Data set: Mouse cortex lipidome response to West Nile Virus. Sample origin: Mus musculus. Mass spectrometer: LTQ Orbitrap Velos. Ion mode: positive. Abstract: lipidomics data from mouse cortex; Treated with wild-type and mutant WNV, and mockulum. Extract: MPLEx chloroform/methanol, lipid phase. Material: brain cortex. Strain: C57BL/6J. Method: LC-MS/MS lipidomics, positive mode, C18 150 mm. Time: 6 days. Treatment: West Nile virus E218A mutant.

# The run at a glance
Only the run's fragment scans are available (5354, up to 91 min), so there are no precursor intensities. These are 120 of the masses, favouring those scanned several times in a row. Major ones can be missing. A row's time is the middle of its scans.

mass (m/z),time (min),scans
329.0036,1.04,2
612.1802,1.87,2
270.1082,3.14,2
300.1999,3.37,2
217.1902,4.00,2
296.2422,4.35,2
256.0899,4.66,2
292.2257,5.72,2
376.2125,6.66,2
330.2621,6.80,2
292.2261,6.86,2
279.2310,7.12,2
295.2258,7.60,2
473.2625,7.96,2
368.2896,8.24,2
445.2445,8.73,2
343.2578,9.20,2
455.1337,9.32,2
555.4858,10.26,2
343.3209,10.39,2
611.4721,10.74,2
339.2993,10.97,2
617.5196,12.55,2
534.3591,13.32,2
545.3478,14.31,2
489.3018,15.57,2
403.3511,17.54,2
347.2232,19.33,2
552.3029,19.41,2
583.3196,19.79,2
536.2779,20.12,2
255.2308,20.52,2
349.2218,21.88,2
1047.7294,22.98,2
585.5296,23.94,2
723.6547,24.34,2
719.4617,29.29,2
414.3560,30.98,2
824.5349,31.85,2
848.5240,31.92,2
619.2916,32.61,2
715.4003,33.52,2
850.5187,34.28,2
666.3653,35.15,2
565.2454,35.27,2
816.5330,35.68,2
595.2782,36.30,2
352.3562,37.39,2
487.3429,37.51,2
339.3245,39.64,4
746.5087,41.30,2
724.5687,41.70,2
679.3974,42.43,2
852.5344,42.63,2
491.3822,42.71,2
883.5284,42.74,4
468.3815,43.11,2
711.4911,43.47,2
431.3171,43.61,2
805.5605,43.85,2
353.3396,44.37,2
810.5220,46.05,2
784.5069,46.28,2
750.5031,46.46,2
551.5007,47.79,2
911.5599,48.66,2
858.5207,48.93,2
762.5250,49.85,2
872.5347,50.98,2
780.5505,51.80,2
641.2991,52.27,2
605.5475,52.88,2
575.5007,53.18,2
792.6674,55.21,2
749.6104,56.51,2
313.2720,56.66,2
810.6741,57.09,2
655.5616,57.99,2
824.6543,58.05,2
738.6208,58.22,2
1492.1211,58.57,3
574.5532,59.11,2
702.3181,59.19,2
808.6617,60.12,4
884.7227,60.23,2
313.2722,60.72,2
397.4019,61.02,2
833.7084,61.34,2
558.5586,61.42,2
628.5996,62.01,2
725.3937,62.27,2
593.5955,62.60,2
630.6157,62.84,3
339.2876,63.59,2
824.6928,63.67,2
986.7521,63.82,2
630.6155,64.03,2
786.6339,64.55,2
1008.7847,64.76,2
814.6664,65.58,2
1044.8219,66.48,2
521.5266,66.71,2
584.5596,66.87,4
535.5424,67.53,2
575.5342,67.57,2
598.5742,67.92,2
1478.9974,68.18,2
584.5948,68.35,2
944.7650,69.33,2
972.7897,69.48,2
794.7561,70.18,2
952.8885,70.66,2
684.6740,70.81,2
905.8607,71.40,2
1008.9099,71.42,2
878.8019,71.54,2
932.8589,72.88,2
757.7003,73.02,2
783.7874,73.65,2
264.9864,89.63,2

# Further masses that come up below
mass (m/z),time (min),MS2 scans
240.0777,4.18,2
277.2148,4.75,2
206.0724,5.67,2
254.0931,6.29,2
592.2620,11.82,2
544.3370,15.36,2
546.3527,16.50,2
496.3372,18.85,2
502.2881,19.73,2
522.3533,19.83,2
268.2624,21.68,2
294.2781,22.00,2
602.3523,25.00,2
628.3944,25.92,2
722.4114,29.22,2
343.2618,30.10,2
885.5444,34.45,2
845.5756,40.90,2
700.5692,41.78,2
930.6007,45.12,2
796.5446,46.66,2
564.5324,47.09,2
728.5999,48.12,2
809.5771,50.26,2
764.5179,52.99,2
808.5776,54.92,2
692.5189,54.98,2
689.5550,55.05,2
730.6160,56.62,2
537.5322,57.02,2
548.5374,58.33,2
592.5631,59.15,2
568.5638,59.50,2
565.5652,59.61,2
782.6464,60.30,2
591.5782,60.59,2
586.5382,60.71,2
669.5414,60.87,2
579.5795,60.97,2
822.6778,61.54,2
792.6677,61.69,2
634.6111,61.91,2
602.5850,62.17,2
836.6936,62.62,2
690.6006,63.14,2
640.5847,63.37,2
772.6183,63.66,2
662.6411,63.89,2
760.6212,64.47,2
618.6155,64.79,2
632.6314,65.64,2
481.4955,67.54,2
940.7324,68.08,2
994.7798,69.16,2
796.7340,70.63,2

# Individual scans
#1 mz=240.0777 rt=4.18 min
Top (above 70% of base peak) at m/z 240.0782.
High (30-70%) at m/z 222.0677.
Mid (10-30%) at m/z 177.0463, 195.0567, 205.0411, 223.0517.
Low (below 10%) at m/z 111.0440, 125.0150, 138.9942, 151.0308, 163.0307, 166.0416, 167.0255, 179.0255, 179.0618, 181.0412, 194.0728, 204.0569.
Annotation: [M+H]+ of C12H14ClNO2, probably Hydroxynorketamine, NC1(c2ccccc2Cl)CCCC(O)C1=O. (p = 0.72). Class: Benzene and substituted derivatives.
Assigned peaks: 240.0782 = precursor | 223.0517 = C12H12ClO2+ (NH3 lost) | 222.0677 = C12H13ClNO+ (H2O lost) | 205.0411 = C12H10ClO+ (H2O + NH3 lost) | 204.0569 = C12H11ClN+ (2 H2O lost) | 195.0567 = C11H12ClO+ (CH3NO lost) | 194.0728 = C11H13ClN+ (CH2O2 lost) | 181.0412 = C10H10ClO+ (C2H5NO lost) | 179.0618 = C11H12Cl+ (CH3NO2 lost) | 179.0255 = C10H8ClO+ (C2H7NO lost) | 177.0463 = C11H10Cl+ (CH5NO2 lost) | 163.0307 = C10H8Cl+ (C2H7NO2 lost) | 151.0308 = C9H8Cl+ (C3H7NO2 lost) | 138.9942 = C7H4ClO+ | 125.0150 = C7H6Cl+ chlorobenzyl
Possible structures for C12H14ClNO2 [M+H]+ (probability): Hydroxynorketamine, NC1(c2ccccc2Cl)CCCC(O)C1=O (0.72) | 2-amino-2-(2-chlorophenyl)-5-hydroxycyclohexan-1-one, NC1(c2ccccc2Cl)CCC(O)CC1=O (0.05) | not listed (0.23)

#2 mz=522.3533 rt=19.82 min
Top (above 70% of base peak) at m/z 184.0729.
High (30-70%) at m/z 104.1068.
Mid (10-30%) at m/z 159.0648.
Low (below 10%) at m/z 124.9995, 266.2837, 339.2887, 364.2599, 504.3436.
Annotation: Lipid: LPC 18:1 (C26H52NO7P, [M+H]+).
Assigned peaks: 184.0729 = C5H15NO4P+ | 159.0648 = C7H11O4+ | 124.9995 = C2H6O4P+ | 104.1068 = C5H14NO+

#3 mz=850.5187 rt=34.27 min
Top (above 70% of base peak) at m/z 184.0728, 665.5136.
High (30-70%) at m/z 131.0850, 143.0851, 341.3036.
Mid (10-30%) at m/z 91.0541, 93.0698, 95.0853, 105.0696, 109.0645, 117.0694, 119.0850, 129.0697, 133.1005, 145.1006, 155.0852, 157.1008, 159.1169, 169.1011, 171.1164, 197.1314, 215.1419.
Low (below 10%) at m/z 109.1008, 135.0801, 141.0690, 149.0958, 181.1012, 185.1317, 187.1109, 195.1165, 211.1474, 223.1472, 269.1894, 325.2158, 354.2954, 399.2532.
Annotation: Lipid PS 40:7;O (C46H76NO11P, [M+H]+); chains and positions are not fixed. (p = 0.92).
Assigned peaks: 665.5136 = C43H69O5+ | 399.2532 = C25H35O4+ | 341.3036 = C21H41O3+ | 325.2158 = C22H29O2+ | 269.1894 = C19H25O+ | 223.1472 = C17H19+ | 215.1419 = C15H19O+ | 211.1474 = C16H19+ | 197.1314 = C15H17+ | 195.1165 = C15H15+ | 187.1109 = C13H15O+ | 185.1317 = C14H17+ | 184.0728 = C5H15NO4P+ | 181.1012 = C14H13+ | 171.1164 = C13H15+ | 169.1011 = C13H13+ | 159.1169 = C12H15+ | 157.1008 = C12H13+ | 155.0852 = C12H11+ | 149.0958 = C10H13O+ | 145.1006 = C11H13+ | 143.0851 = C11H11+ | 141.0690 = C11H9+ | 135.0801 = C9H11O+ | 133.1005 = C10H13+ | 131.0850 = C10H11+ | 129.0697 = C10H9+ | 119.0850 = C9H11+ | 117.0694 = C9H9+ | 109.1008 = C8H13+ | 109.0645 = C7H9O+ | 105.0696 = C8H9+ | 95.0853 = C7H11+ | 93.0698 = C7H9+ | 91.0541 = C7H7+

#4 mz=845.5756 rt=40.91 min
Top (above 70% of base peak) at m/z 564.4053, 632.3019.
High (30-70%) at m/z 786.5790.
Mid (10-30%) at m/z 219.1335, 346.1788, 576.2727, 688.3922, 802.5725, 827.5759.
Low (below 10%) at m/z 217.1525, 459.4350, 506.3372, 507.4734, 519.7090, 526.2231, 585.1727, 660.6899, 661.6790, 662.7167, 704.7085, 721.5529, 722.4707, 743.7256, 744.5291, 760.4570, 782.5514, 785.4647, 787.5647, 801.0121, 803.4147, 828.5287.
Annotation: A weak lead: PC 40:9, C48H78NO8P, [M+NH4]+. This scan alone may not settle the call. (p = 0.69).
Assigned peaks: 802.5725 = C47H81NO7P+ (HNCO lost) | 787.5647 = C47H80O7P+ (CH2N2O lost) | 786.5790 = C47H81NO6P+ (CHNO2 lost) | 576.2727 = C30H43NO8P+ | 564.4053 = C36H54NO4+ | 506.3372 = C29H49NO4P+ | 346.1788 = C23H24NO2+ | 219.1335 = C9H19N2O4+

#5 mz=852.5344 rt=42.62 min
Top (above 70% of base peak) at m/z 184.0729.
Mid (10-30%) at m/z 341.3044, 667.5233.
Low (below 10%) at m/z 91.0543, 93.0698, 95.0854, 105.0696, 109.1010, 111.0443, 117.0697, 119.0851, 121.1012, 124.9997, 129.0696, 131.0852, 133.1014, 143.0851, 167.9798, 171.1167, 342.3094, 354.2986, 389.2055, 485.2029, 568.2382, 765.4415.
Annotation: Lipid PS 40:6;O (C46H78NO11P, [M+H]+); chains and positions are not fixed. (p = 0.90).
Assigned peaks: 341.3044 = C21H41O3+ | 184.0729 = C5H15NO4P+

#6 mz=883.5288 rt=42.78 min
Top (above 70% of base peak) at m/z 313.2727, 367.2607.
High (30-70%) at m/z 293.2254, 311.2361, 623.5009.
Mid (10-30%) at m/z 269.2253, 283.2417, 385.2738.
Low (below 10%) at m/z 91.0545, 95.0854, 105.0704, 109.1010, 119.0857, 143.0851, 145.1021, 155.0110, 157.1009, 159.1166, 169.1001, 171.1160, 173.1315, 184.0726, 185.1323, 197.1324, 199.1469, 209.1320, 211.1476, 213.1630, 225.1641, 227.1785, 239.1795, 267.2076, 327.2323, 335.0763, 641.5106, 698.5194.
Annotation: Lipid PI 38:6 (C47H79O13P, [M+H]+); chains and positions are not fixed. (p = 0.95).
Assigned peaks: 385.2738 = C25H37O3+ | 367.2607 = C18H40O5P+ | 335.0763 = C16H15O8+ | 327.2323 = C22H31O2+ | 313.2727 = C19H37O3+ | 311.2361 = C22H31O+ | 293.2254 = C22H29+ | 283.2417 = C21H31+ | 269.2253 = C20H29+ | 267.2076 = C13H32O3P+ | 239.1795 = C18H23+ | 227.1785 = C17H23+ | 225.1641 = C17H21+ | 213.1630 = C16H21+ | 211.1476 = C16H19+ | 209.1320 = C16H17+ | 199.1469 = C15H19+ | 197.1324 = C15H17+ | 185.1323 = C14H17+ | 173.1315 = C13H17+ | 171.1160 = C13H15+ | 169.1001 = C13H13+ | 159.1166 = C12H15+ | 157.1009 = C12H13+ | 155.0110 = C3H8O5P+ | 143.0851 = C11H11+ | 119.0857 = C9H11+ | 109.1010 = C8H13+ | 105.0704 = C8H9+ | 95.0854 = C7H11+ | 91.0545 = C7H7+

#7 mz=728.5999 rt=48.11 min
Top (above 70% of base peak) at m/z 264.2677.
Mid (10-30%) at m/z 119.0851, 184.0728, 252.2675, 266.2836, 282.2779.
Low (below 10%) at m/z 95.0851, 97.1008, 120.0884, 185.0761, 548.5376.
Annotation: hexosylceramide; HexCer 18:1;O2/18:0; C42H81NO8; [M+H]+.
Assigned peaks: 548.5376 = C36H70NO2+ | 282.2779 = C18H36NO+ | 266.2836 = C18H36N+ | 264.2677 = C18H34N+ | 252.2675 = C17H34N+ | 119.0851 = C9H11+

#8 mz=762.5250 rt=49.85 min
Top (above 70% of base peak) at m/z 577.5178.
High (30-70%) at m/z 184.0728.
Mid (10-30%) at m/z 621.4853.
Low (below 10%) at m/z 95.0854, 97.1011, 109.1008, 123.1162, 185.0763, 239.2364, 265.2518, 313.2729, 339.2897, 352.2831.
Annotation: phosphatidylserine; PS 34:1; C40H76NO10P; [M+H]+.
Assigned peaks: 621.4853 = C34H70O7P+ | 577.5178 = C37H69O4+ | 265.2518 = C18H33O+ | 239.2364 = C16H31O+ | 95.0854 = C7H11+

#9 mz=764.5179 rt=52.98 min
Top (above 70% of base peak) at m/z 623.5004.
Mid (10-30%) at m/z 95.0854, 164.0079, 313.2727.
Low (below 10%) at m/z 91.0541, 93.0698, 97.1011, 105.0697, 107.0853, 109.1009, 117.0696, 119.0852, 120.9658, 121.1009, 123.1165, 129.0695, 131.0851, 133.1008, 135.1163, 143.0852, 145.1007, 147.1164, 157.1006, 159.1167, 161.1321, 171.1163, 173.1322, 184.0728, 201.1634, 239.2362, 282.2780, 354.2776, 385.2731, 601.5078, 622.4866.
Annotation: phosphatidylethanolamine; PE 38:6; C43H74NO8P; [M+H]+.
Assigned peaks: 313.2727 = C19H37O3+ | 239.2362 = C16H31O+ | 145.1007 = C11H13+ | 133.1008 = C10H13+ | 131.0851 = C10H11+ | 123.1165 = C9H15+ | 121.1009 = C9H13+ | 119.0852 = C9H11+ | 117.0696 = C9H9+ | 109.1009 = C8H13+ | 107.0853 = C8H11+ | 105.0697 = C8H9+ | 95.0854 = C7H11+ | 93.0698 = C7H9+ | 91.0541 = C7H7+

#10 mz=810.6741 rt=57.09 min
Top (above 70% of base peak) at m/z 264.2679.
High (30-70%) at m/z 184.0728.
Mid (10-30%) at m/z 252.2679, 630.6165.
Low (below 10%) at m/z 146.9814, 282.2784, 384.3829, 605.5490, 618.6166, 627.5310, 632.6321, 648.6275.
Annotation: HexCer 18:1;O2/24:1, C48H91NO8, [M+H]+; hexosylceramide by its class-specific fragments. Double-bond positions are not determined.
Assigned peaks: 632.6321 = C42H82NO2+ | 630.6165 = C42H80NO2+ | 282.2784 = C18H36NO+ | 264.2679 = C18H34N+ | 252.2679 = C17H34N+

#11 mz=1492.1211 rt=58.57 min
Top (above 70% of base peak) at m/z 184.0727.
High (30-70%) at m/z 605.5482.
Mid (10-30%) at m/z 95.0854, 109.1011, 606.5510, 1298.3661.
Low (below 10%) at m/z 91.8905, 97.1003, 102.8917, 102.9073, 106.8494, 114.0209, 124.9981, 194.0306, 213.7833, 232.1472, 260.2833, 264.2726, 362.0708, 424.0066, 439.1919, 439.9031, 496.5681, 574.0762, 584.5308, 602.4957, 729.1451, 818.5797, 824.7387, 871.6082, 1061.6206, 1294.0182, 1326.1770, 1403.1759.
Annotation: Likely the lipid PE 36:1 (C41H80NO8P, [2M+H]+). Another ion of the same compound would help confirm this. (p = 0.79).
Assigned peaks: 184.0727 = C5H15NO4P+ | 124.9981 = C4HN2O3+ | 109.1011 = C8H13+ | 97.1003 = C7H13+ | 95.0854 = C7H11+

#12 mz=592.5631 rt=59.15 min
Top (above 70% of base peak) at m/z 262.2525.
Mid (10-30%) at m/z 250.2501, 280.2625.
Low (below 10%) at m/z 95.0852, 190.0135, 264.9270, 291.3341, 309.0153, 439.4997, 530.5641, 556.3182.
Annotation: A weak lead: Cer 38:2;O2, C38H73NO3, [M+H]+. (p = 0.69).
Assigned peaks: 530.5641 = C37H72N+ (CH2O3 lost) | 280.2625 = C18H34NO+ | 262.2525 = C18H32N+ | 95.0852 = C7H11+

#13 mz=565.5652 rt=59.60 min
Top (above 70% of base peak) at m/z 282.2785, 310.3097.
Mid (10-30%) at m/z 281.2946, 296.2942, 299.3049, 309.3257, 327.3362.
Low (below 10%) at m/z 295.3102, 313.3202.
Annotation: [M+H]+ of C36H72N2O2; probably N-[2-(hexadecanoylamino)ethyl]octadecanamide, CCCCCCCCCCCCCCCCCC(=O)NCCNC(=O)CCCCCCCCCCCCCCC or a near isomer. (p = 0.73). Class: Fatty Acyls.
Assigned peaks: 327.3362 = C20H43N2O+ | 310.3097 = C20H40NO+ | 309.3257 = C20H41N2+ | 299.3049 = C18H39N2O+ | 296.2942 = C19H38NO+ | 282.2785 = C18H36NO+ | 281.2946 = C18H37N2+

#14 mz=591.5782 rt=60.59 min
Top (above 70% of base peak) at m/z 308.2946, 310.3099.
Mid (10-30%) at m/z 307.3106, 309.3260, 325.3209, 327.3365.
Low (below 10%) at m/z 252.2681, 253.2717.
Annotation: Tentatively N-[2-[[(Z)-octadec-9-enoyl]amino]ethyl]octadecanamide, CCCCCCCCC=CCCCCCCCC(=O)NCCNC(=O)CCCCCCCCCCCCCCCCC or a related isomer (C38H74N2O2, [M+H]+). (p = 0.64). Class: Fatty Acyls.
Assigned peaks: 327.3365 = C20H43N2O+ | 325.3209 = C20H41N2O+ | 310.3099 = C20H40NO+ | 309.3260 = C20H41N2+ | 308.2946 = C20H38NO+ | 307.3106 = C20H39N2+ | 252.2681 = C17H34N+

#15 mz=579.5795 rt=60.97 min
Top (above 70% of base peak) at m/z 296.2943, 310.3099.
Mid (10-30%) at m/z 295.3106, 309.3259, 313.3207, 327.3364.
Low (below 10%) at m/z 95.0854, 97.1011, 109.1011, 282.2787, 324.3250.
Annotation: [M+H]+ of C37H74N2O2; probably N-[2-(heptadecanoylamino)ethyl]octadecanamide, CCCCCCCCCCCCCCCCCC(=O)NCCNC(=O)CCCCCCCCCCCCCCCC or a near isomer. (p = 0.74). Class: Fatty Acyls.
Assigned peaks: 327.3364 = C20H43N2O+ | 313.3207 = C19H41N2O+ | 310.3099 = C20H40NO+ | 309.3259 = C20H41N2+ | 296.2943 = C19H38NO+ | 295.3106 = C19H39N2+ | 95.0854 = C7H11+

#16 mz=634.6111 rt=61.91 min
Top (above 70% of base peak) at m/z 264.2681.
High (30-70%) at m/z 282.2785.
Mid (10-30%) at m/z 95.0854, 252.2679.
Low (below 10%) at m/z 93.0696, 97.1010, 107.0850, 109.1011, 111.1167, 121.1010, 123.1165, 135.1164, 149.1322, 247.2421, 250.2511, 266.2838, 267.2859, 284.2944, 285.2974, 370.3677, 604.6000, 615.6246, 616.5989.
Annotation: Fragments are those of a ceramide. Mass fits Cer 18:1;O2/23:1, C41H79NO3, as [M+H]+.
Assigned peaks: 616.5989 = C41H78NO2+ (H2O lost) | 284.2944 = C18H38NO+ | 282.2785 = C18H36NO+ | 264.2681 = C18H34N+ | 252.2679 = C17H34N+ | 135.1164 = C10H15+ | 121.1010 = C9H13+ | 109.1011 = C8H13+ | 97.1010 = C7H13+ | 95.0854 = C7H11+

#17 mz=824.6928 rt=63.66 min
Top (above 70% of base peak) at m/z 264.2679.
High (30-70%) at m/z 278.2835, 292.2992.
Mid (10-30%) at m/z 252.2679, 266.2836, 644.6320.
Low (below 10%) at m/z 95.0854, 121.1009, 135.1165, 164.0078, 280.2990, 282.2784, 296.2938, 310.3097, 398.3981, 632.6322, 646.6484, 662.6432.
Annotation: Lipid: HexCer 43:2;O2 (C49H93NO8, [M+H]+). Sum composition; the individual chains are not resolved.
Assigned peaks: 646.6484 = C43H84NO2+ | 644.6320 = C43H82NO2+ | 632.6322 = C42H82NO2+ | 296.2938 = C19H38NO+ | 292.2992 = C20H38N+ | 282.2784 = C18H36NO+ | 280.2990 = C19H38N+ | 278.2835 = C19H36N+ | 266.2836 = C18H36N+ | 264.2679 = C18H34N+ | 252.2679 = C17H34N+

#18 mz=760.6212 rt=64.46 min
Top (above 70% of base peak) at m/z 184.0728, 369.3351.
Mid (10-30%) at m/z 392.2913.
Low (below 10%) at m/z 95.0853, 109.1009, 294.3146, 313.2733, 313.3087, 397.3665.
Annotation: Level 3: PC O-35:1 | C43H86NO7P | [M+H]+.
Assigned peaks: 397.3665 = C25H49O3+ | 392.2913 = C20H43NO4P+ | 369.3351 = C23H45O3+ | 294.3146 = C20H40N+ | 184.0728 = C5H15NO4P+

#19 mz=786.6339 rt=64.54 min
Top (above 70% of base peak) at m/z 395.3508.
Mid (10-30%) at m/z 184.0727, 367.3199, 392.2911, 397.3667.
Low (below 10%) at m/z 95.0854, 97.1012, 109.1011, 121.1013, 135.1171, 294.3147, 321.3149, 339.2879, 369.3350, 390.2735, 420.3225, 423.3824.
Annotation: A weak lead: PE O-40:2, C45H88NO7P, [M+H]+. (p = 0.54).
Assigned peaks: 423.3824 = C27H51O3+ | 420.3225 = C22H47NO4P+ | 397.3667 = C25H49O3+ | 395.3508 = C25H47O3+ | 392.2911 = C20H43NO4P+ | 367.3199 = C23H43O3+ | 294.3147 = C20H40N+ | 184.0727 = C5H15NO4P+ | 95.0854 = C7H11+

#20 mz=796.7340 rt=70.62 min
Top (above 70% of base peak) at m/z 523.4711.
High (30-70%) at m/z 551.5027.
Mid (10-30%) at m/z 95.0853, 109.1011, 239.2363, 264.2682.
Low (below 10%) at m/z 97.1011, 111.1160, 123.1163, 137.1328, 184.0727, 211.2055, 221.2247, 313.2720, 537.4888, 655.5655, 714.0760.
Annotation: Lipid: TG 46:0 (C49H94O6, [M+NH4]+).
Assigned peaks: 551.5027 = C35H67O4+ | 523.4711 = C33H63O4+ | 264.2682 = C18H34N+ | 239.2363 = C16H31O+ | 211.2055 = C14H27O+ | 137.1328 = C10H17+ | 123.1163 = C9H15+ | 109.1011 = C8H13+ | 97.1011 = C7H13+ | 95.0853 = C7H11+

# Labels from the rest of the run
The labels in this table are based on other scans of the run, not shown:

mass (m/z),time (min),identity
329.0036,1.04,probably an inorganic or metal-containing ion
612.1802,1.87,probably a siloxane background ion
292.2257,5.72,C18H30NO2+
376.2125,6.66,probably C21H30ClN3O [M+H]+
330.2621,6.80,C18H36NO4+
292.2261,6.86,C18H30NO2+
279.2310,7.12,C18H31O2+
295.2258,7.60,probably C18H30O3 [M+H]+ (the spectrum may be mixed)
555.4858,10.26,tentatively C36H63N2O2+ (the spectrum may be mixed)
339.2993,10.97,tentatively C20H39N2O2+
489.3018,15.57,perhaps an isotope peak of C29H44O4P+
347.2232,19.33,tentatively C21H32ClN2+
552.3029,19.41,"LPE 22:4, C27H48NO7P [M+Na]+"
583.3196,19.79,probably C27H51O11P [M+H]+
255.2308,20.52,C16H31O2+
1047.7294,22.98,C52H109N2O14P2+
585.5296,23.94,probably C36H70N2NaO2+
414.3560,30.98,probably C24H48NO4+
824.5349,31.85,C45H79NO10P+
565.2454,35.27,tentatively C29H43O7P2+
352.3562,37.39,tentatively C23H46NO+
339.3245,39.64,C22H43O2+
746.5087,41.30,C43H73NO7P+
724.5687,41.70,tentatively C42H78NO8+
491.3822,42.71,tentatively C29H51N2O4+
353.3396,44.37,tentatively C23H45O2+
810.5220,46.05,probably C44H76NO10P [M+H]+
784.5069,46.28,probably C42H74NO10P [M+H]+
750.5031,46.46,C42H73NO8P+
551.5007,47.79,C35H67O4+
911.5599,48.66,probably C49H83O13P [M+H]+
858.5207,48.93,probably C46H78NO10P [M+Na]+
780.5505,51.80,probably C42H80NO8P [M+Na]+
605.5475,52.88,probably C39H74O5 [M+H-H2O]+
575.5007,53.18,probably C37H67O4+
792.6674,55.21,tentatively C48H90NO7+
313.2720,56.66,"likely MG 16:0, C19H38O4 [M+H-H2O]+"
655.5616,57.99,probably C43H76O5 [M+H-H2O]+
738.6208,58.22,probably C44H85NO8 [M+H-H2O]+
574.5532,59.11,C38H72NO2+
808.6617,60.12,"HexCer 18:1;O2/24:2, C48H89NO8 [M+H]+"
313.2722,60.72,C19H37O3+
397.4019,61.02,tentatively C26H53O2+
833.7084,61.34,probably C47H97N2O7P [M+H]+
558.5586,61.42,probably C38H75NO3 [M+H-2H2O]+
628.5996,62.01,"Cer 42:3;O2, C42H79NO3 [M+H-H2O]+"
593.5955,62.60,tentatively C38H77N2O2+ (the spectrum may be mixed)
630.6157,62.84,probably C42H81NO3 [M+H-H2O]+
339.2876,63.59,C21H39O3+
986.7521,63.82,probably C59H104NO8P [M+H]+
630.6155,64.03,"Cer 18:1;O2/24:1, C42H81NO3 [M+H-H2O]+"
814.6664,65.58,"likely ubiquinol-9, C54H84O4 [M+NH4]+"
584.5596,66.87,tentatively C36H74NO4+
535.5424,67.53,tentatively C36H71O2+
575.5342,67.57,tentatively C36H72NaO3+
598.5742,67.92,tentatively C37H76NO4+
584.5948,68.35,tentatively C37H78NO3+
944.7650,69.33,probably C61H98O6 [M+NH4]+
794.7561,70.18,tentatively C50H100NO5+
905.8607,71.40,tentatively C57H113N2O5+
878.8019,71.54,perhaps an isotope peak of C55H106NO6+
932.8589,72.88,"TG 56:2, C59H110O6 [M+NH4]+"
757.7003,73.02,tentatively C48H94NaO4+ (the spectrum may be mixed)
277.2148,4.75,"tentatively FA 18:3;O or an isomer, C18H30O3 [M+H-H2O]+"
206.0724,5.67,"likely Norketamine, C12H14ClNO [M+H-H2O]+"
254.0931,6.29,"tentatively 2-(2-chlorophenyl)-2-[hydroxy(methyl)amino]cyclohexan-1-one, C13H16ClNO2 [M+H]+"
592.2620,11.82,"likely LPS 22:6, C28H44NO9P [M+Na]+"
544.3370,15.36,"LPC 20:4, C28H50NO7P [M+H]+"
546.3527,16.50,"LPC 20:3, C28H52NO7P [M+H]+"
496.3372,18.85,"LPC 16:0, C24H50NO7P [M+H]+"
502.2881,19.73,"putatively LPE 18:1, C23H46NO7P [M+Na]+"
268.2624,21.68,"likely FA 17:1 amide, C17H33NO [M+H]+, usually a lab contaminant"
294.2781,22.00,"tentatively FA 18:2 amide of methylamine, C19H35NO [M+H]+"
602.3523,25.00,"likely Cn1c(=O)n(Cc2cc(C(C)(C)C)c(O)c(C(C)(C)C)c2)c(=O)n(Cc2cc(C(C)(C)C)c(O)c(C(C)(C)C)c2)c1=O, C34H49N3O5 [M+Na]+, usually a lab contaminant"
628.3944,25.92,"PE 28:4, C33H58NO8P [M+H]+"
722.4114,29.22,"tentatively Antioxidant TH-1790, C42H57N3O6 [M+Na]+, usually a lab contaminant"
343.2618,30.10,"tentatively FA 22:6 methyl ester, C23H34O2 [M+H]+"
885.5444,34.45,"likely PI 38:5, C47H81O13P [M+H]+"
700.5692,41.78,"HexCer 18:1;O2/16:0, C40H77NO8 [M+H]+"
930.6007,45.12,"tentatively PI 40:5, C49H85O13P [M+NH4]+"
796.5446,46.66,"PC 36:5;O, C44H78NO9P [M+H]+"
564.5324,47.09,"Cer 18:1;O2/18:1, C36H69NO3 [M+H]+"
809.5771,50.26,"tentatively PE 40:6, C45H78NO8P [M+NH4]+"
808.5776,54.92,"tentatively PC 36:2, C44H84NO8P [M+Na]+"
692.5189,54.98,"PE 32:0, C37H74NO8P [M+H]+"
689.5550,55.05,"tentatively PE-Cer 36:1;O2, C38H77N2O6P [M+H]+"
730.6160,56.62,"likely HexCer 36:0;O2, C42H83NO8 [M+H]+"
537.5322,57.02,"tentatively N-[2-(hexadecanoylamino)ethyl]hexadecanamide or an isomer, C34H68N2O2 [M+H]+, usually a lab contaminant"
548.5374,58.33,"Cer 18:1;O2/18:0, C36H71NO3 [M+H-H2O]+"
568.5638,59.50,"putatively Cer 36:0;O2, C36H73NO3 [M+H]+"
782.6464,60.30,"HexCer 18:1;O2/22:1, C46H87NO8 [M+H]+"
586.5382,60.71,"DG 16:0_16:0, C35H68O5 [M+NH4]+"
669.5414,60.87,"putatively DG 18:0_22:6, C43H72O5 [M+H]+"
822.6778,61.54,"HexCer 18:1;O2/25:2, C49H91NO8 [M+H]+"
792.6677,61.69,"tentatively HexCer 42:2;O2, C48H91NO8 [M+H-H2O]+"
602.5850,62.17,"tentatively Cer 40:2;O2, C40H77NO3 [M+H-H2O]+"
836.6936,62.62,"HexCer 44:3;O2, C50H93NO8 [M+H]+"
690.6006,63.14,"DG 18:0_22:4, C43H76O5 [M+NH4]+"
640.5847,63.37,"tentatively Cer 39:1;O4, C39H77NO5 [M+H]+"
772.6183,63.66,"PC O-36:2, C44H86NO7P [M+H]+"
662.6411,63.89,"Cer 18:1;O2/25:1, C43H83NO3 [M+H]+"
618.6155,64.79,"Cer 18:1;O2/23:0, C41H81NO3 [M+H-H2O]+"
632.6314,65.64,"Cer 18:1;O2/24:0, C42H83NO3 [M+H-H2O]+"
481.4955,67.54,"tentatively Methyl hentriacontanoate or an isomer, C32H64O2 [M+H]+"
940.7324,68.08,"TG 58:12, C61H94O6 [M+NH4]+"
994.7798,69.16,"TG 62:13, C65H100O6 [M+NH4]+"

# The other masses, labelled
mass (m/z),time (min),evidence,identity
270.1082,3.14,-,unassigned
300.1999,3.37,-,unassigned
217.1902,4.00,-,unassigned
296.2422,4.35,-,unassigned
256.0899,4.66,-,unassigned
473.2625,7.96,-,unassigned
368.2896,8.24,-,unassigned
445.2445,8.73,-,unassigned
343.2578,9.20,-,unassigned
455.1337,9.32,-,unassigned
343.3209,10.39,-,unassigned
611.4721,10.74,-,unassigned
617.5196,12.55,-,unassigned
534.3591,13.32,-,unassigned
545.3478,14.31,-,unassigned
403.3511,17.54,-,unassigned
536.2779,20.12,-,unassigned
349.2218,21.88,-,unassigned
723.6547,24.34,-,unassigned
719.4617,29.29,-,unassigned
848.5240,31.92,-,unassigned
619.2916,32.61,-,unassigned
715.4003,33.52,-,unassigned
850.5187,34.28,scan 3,"PS 40:7;O, C46H76NO11P [M+H]+"
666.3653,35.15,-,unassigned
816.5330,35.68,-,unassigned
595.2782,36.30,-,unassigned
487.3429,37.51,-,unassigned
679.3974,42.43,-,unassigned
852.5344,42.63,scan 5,"PS 40:6;O, C46H78NO11P [M+H]+"
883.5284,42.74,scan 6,"PI 38:6, C47H79O13P [M+H]+"
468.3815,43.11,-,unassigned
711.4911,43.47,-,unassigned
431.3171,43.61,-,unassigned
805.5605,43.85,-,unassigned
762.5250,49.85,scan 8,"PS 34:1, C40H76NO10P [M+H]+"
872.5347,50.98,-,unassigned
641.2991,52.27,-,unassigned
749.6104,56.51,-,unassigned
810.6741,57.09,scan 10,"HexCer 18:1;O2/24:1, C48H91NO8 [M+H]+"
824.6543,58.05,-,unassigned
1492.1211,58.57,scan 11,"likely PE 36:1, C41H80NO8P [2M+H]+"
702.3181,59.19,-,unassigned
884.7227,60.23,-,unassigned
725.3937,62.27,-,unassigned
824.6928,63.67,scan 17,"HexCer 43:2;O2, C49H93NO8 [M+H]+"
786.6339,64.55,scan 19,"tentatively PE O-40:2, C45H88NO7P [M+H]+"
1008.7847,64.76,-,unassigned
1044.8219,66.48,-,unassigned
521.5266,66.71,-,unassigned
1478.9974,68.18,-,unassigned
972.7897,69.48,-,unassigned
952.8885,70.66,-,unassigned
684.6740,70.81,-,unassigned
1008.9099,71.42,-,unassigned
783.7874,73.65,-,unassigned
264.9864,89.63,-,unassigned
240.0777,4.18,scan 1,"likely Hydroxynorketamine, C12H14ClNO2 [M+H]+"
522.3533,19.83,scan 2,"LPC 18:1, C26H52NO7P [M+H]+"
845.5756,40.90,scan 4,"tentatively PC 40:9, C48H78NO8P [M+NH4]+"
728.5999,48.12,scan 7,"HexCer 18:1;O2/18:0, C42H81NO8 [M+H]+"
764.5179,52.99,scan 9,"PE 38:6, C43H74NO8P [M+H]+"
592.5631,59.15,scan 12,"tentatively Cer 38:2;O2, C38H73NO3 [M+H]+"
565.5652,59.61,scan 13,"likely N-[2-(hexadecanoylamino)ethyl]octadecanamide or an isomer, C36H72N2O2 [M+H]+, usually a lab contaminant"
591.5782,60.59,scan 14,"tentatively N-[2-[[(Z)-octadec-9-enoyl]amino]ethyl]octadecanamide or an isomer, C38H74N2O2 [M+H]+, usually a lab contaminant"
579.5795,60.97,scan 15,"likely N-[2-(heptadecanoylamino)ethyl]octadecanamide or an isomer, C37H74N2O2 [M+H]+, usually a lab contaminant"
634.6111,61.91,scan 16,"Cer 18:1;O2/23:1, C41H79NO3 [M+H]+"
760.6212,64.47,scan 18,"PC O-35:1, C43H86NO7P [M+H]+"
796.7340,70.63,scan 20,"TG 46:0, C49H94O6 [M+NH4]+"

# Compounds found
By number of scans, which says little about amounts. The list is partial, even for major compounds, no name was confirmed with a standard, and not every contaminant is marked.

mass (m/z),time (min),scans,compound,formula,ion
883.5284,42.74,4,PI 38:6,C47H79O13P,[M+H]+
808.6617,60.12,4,HexCer 18:1;O2/24:2,C48H89NO8,[M+H]+
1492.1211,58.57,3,likely PE 36:1,C41H80NO8P,[2M+H]+
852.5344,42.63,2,PS 40:6;O,C46H78NO11P,[M+H]+
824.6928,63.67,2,HexCer 43:2;O2,C49H93NO8,[M+H]+
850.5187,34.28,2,PS 40:7;O,C46H76NO11P,[M+H]+
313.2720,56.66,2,likely MG 16:0,C19H38O4,[M+H-H2O]+
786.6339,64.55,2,tentatively PE O-40:2,C45H88NO7P,[M+H]+
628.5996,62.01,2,Cer 42:3;O2,C42H79NO3,[M+H-H2O]+
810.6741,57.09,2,HexCer 18:1;O2/24:1,C48H91NO8,[M+H]+
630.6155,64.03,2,Cer 18:1;O2/24:1,C42H81NO3,[M+H-H2O]+
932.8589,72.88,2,TG 56:2,C59H110O6,[M+NH4]+
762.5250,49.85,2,PS 34:1,C40H76NO10P,[M+H]+
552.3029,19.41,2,LPE 22:4,C27H48NO7P,[M+Na]+
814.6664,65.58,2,likely ubiquinol-9,C54H84O4,[M+NH4]+
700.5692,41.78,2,HexCer 18:1;O2/16:0,C40H77NO8,[M+H]+
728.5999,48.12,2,HexCer 18:1;O2/18:0,C42H81NO8,[M+H]+
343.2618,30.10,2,tentatively FA 22:6 methyl ester,C23H34O2,[M+H]+
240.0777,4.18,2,likely Hydroxynorketamine,C12H14ClNO2,[M+H]+
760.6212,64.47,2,PC O-35:1,C43H86NO7P,[M+H]+
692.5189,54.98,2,PE 32:0,C37H74NO8P,[M+H]+
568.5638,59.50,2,putatively Cer 36:0;O2,C36H73NO3,[M+H]+
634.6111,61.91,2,Cer 18:1;O2/23:1,C41H79NO3,[M+H]+
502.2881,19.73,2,putatively LPE 18:1,C23H46NO7P,[M+Na]+
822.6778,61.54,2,HexCer 18:1;O2/25:2,C49H91NO8,[M+H]+
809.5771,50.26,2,tentatively PE 40:6,C45H78NO8P,[M+NH4]+
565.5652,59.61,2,"likely N-[2-(hexadecanoylamino)ethyl]octadecanamide or an isomer, usually a lab contaminant",C36H72N2O2,[M+H]+
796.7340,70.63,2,TG 46:0,C49H94O6,[M+NH4]+
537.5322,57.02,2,"tentatively N-[2-(hexadecanoylamino)ethyl]hexadecanamide or an isomer, usually a lab contaminant",C34H68N2O2,[M+H]+
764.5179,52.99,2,PE 38:6,C43H74NO8P,[M+H]+
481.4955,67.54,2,tentatively Methyl hentriacontanoate or an isomer,C32H64O2,[M+H]+
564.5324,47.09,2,Cer 18:1;O2/18:1,C36H69NO3,[M+H]+
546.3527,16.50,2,LPC 20:3,C28H52NO7P,[M+H]+
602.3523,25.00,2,"likely Cn1c(=O)n(Cc2cc(C(C)(C)C)c(O)c(C(C)(C)C)c2)c(=O)n(Cc2cc(C(C)(C)C)c(O)c(C(C)(C)C)c2)c1=O, usually a lab contaminant",C34H49N3O5,[M+Na]+
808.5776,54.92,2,tentatively PC 36:2,C44H84NO8P,[M+Na]+
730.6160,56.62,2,likely HexCer 36:0;O2,C42H83NO8,[M+H]+
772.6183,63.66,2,PC O-36:2,C44H86NO7P,[M+H]+
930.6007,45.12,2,tentatively PI 40:5,C49H85O13P,[M+NH4]+
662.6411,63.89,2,Cer 18:1;O2/25:1,C43H83NO3,[M+H]+
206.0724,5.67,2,likely Norketamine,C12H14ClNO,[M+H-H2O]+
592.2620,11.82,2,likely LPS 22:6,C28H44NO9P,[M+Na]+
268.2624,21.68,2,"likely FA 17:1 amide, usually a lab contaminant",C17H33NO,[M+H]+
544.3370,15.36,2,LPC 20:4,C28H50NO7P,[M+H]+
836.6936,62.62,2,HexCer 44:3;O2,C50H93NO8,[M+H]+
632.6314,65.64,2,Cer 18:1;O2/24:0,C42H83NO3,[M+H-H2O]+
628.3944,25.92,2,PE 28:4,C33H58NO8P,[M+H]+
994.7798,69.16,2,TG 62:13,C65H100O6,[M+NH4]+
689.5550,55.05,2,tentatively PE-Cer 36:1;O2,C38H77N2O6P,[M+H]+
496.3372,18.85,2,LPC 16:0,C24H50NO7P,[M+H]+
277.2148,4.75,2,tentatively FA 18:3;O or an isomer,C18H30O3,[M+H-H2O]+
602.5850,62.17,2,tentatively Cer 40:2;O2,C40H77NO3,[M+H-H2O]+
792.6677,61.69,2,tentatively HexCer 42:2;O2,C48H91NO8,[M+H-H2O]+
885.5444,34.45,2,likely PI 38:5,C47H81O13P,[M+H]+
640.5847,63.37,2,tentatively Cer 39:1;O4,C39H77NO5,[M+H]+
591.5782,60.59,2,"tentatively N-[2-[[(Z)-octadec-9-enoyl]amino]ethyl]octadecanamide or an isomer, usually a lab contaminant",C38H74N2O2,[M+H]+
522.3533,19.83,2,LPC 18:1,C26H52NO7P,[M+H]+
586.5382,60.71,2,DG 16:0_16:0,C35H68O5,[M+NH4]+
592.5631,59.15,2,tentatively Cer 38:2;O2,C38H73NO3,[M+H]+
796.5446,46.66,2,PC 36:5;O,C44H78NO9P,[M+H]+
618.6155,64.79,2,Cer 18:1;O2/23:0,C41H81NO3,[M+H-H2O]+
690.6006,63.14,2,DG 18:0_22:4,C43H76O5,[M+NH4]+
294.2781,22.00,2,tentatively FA 18:2 amide of methylamine,C19H35NO,[M+H]+
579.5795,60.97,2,"likely N-[2-(heptadecanoylamino)ethyl]octadecanamide or an isomer, usually a lab contaminant",C37H74N2O2,[M+H]+
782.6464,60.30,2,HexCer 18:1;O2/22:1,C46H87NO8,[M+H]+
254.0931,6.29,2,tentatively 2-(2-chlorophenyl)-2-[hydroxy(methyl)amino]cyclohexan-1-one,C13H16ClNO2,[M+H]+
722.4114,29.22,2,"tentatively Antioxidant TH-1790, usually a lab contaminant",C42H57N3O6,[M+Na]+
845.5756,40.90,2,tentatively PC 40:9,C48H78NO8P,[M+NH4]+
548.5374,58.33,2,Cer 18:1;O2/18:0,C36H71NO3,[M+H-H2O]+
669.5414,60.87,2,putatively DG 18:0_22:6,C43H72O5,[M+H]+
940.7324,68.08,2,TG 58:12,C61H94O6,[M+NH4]+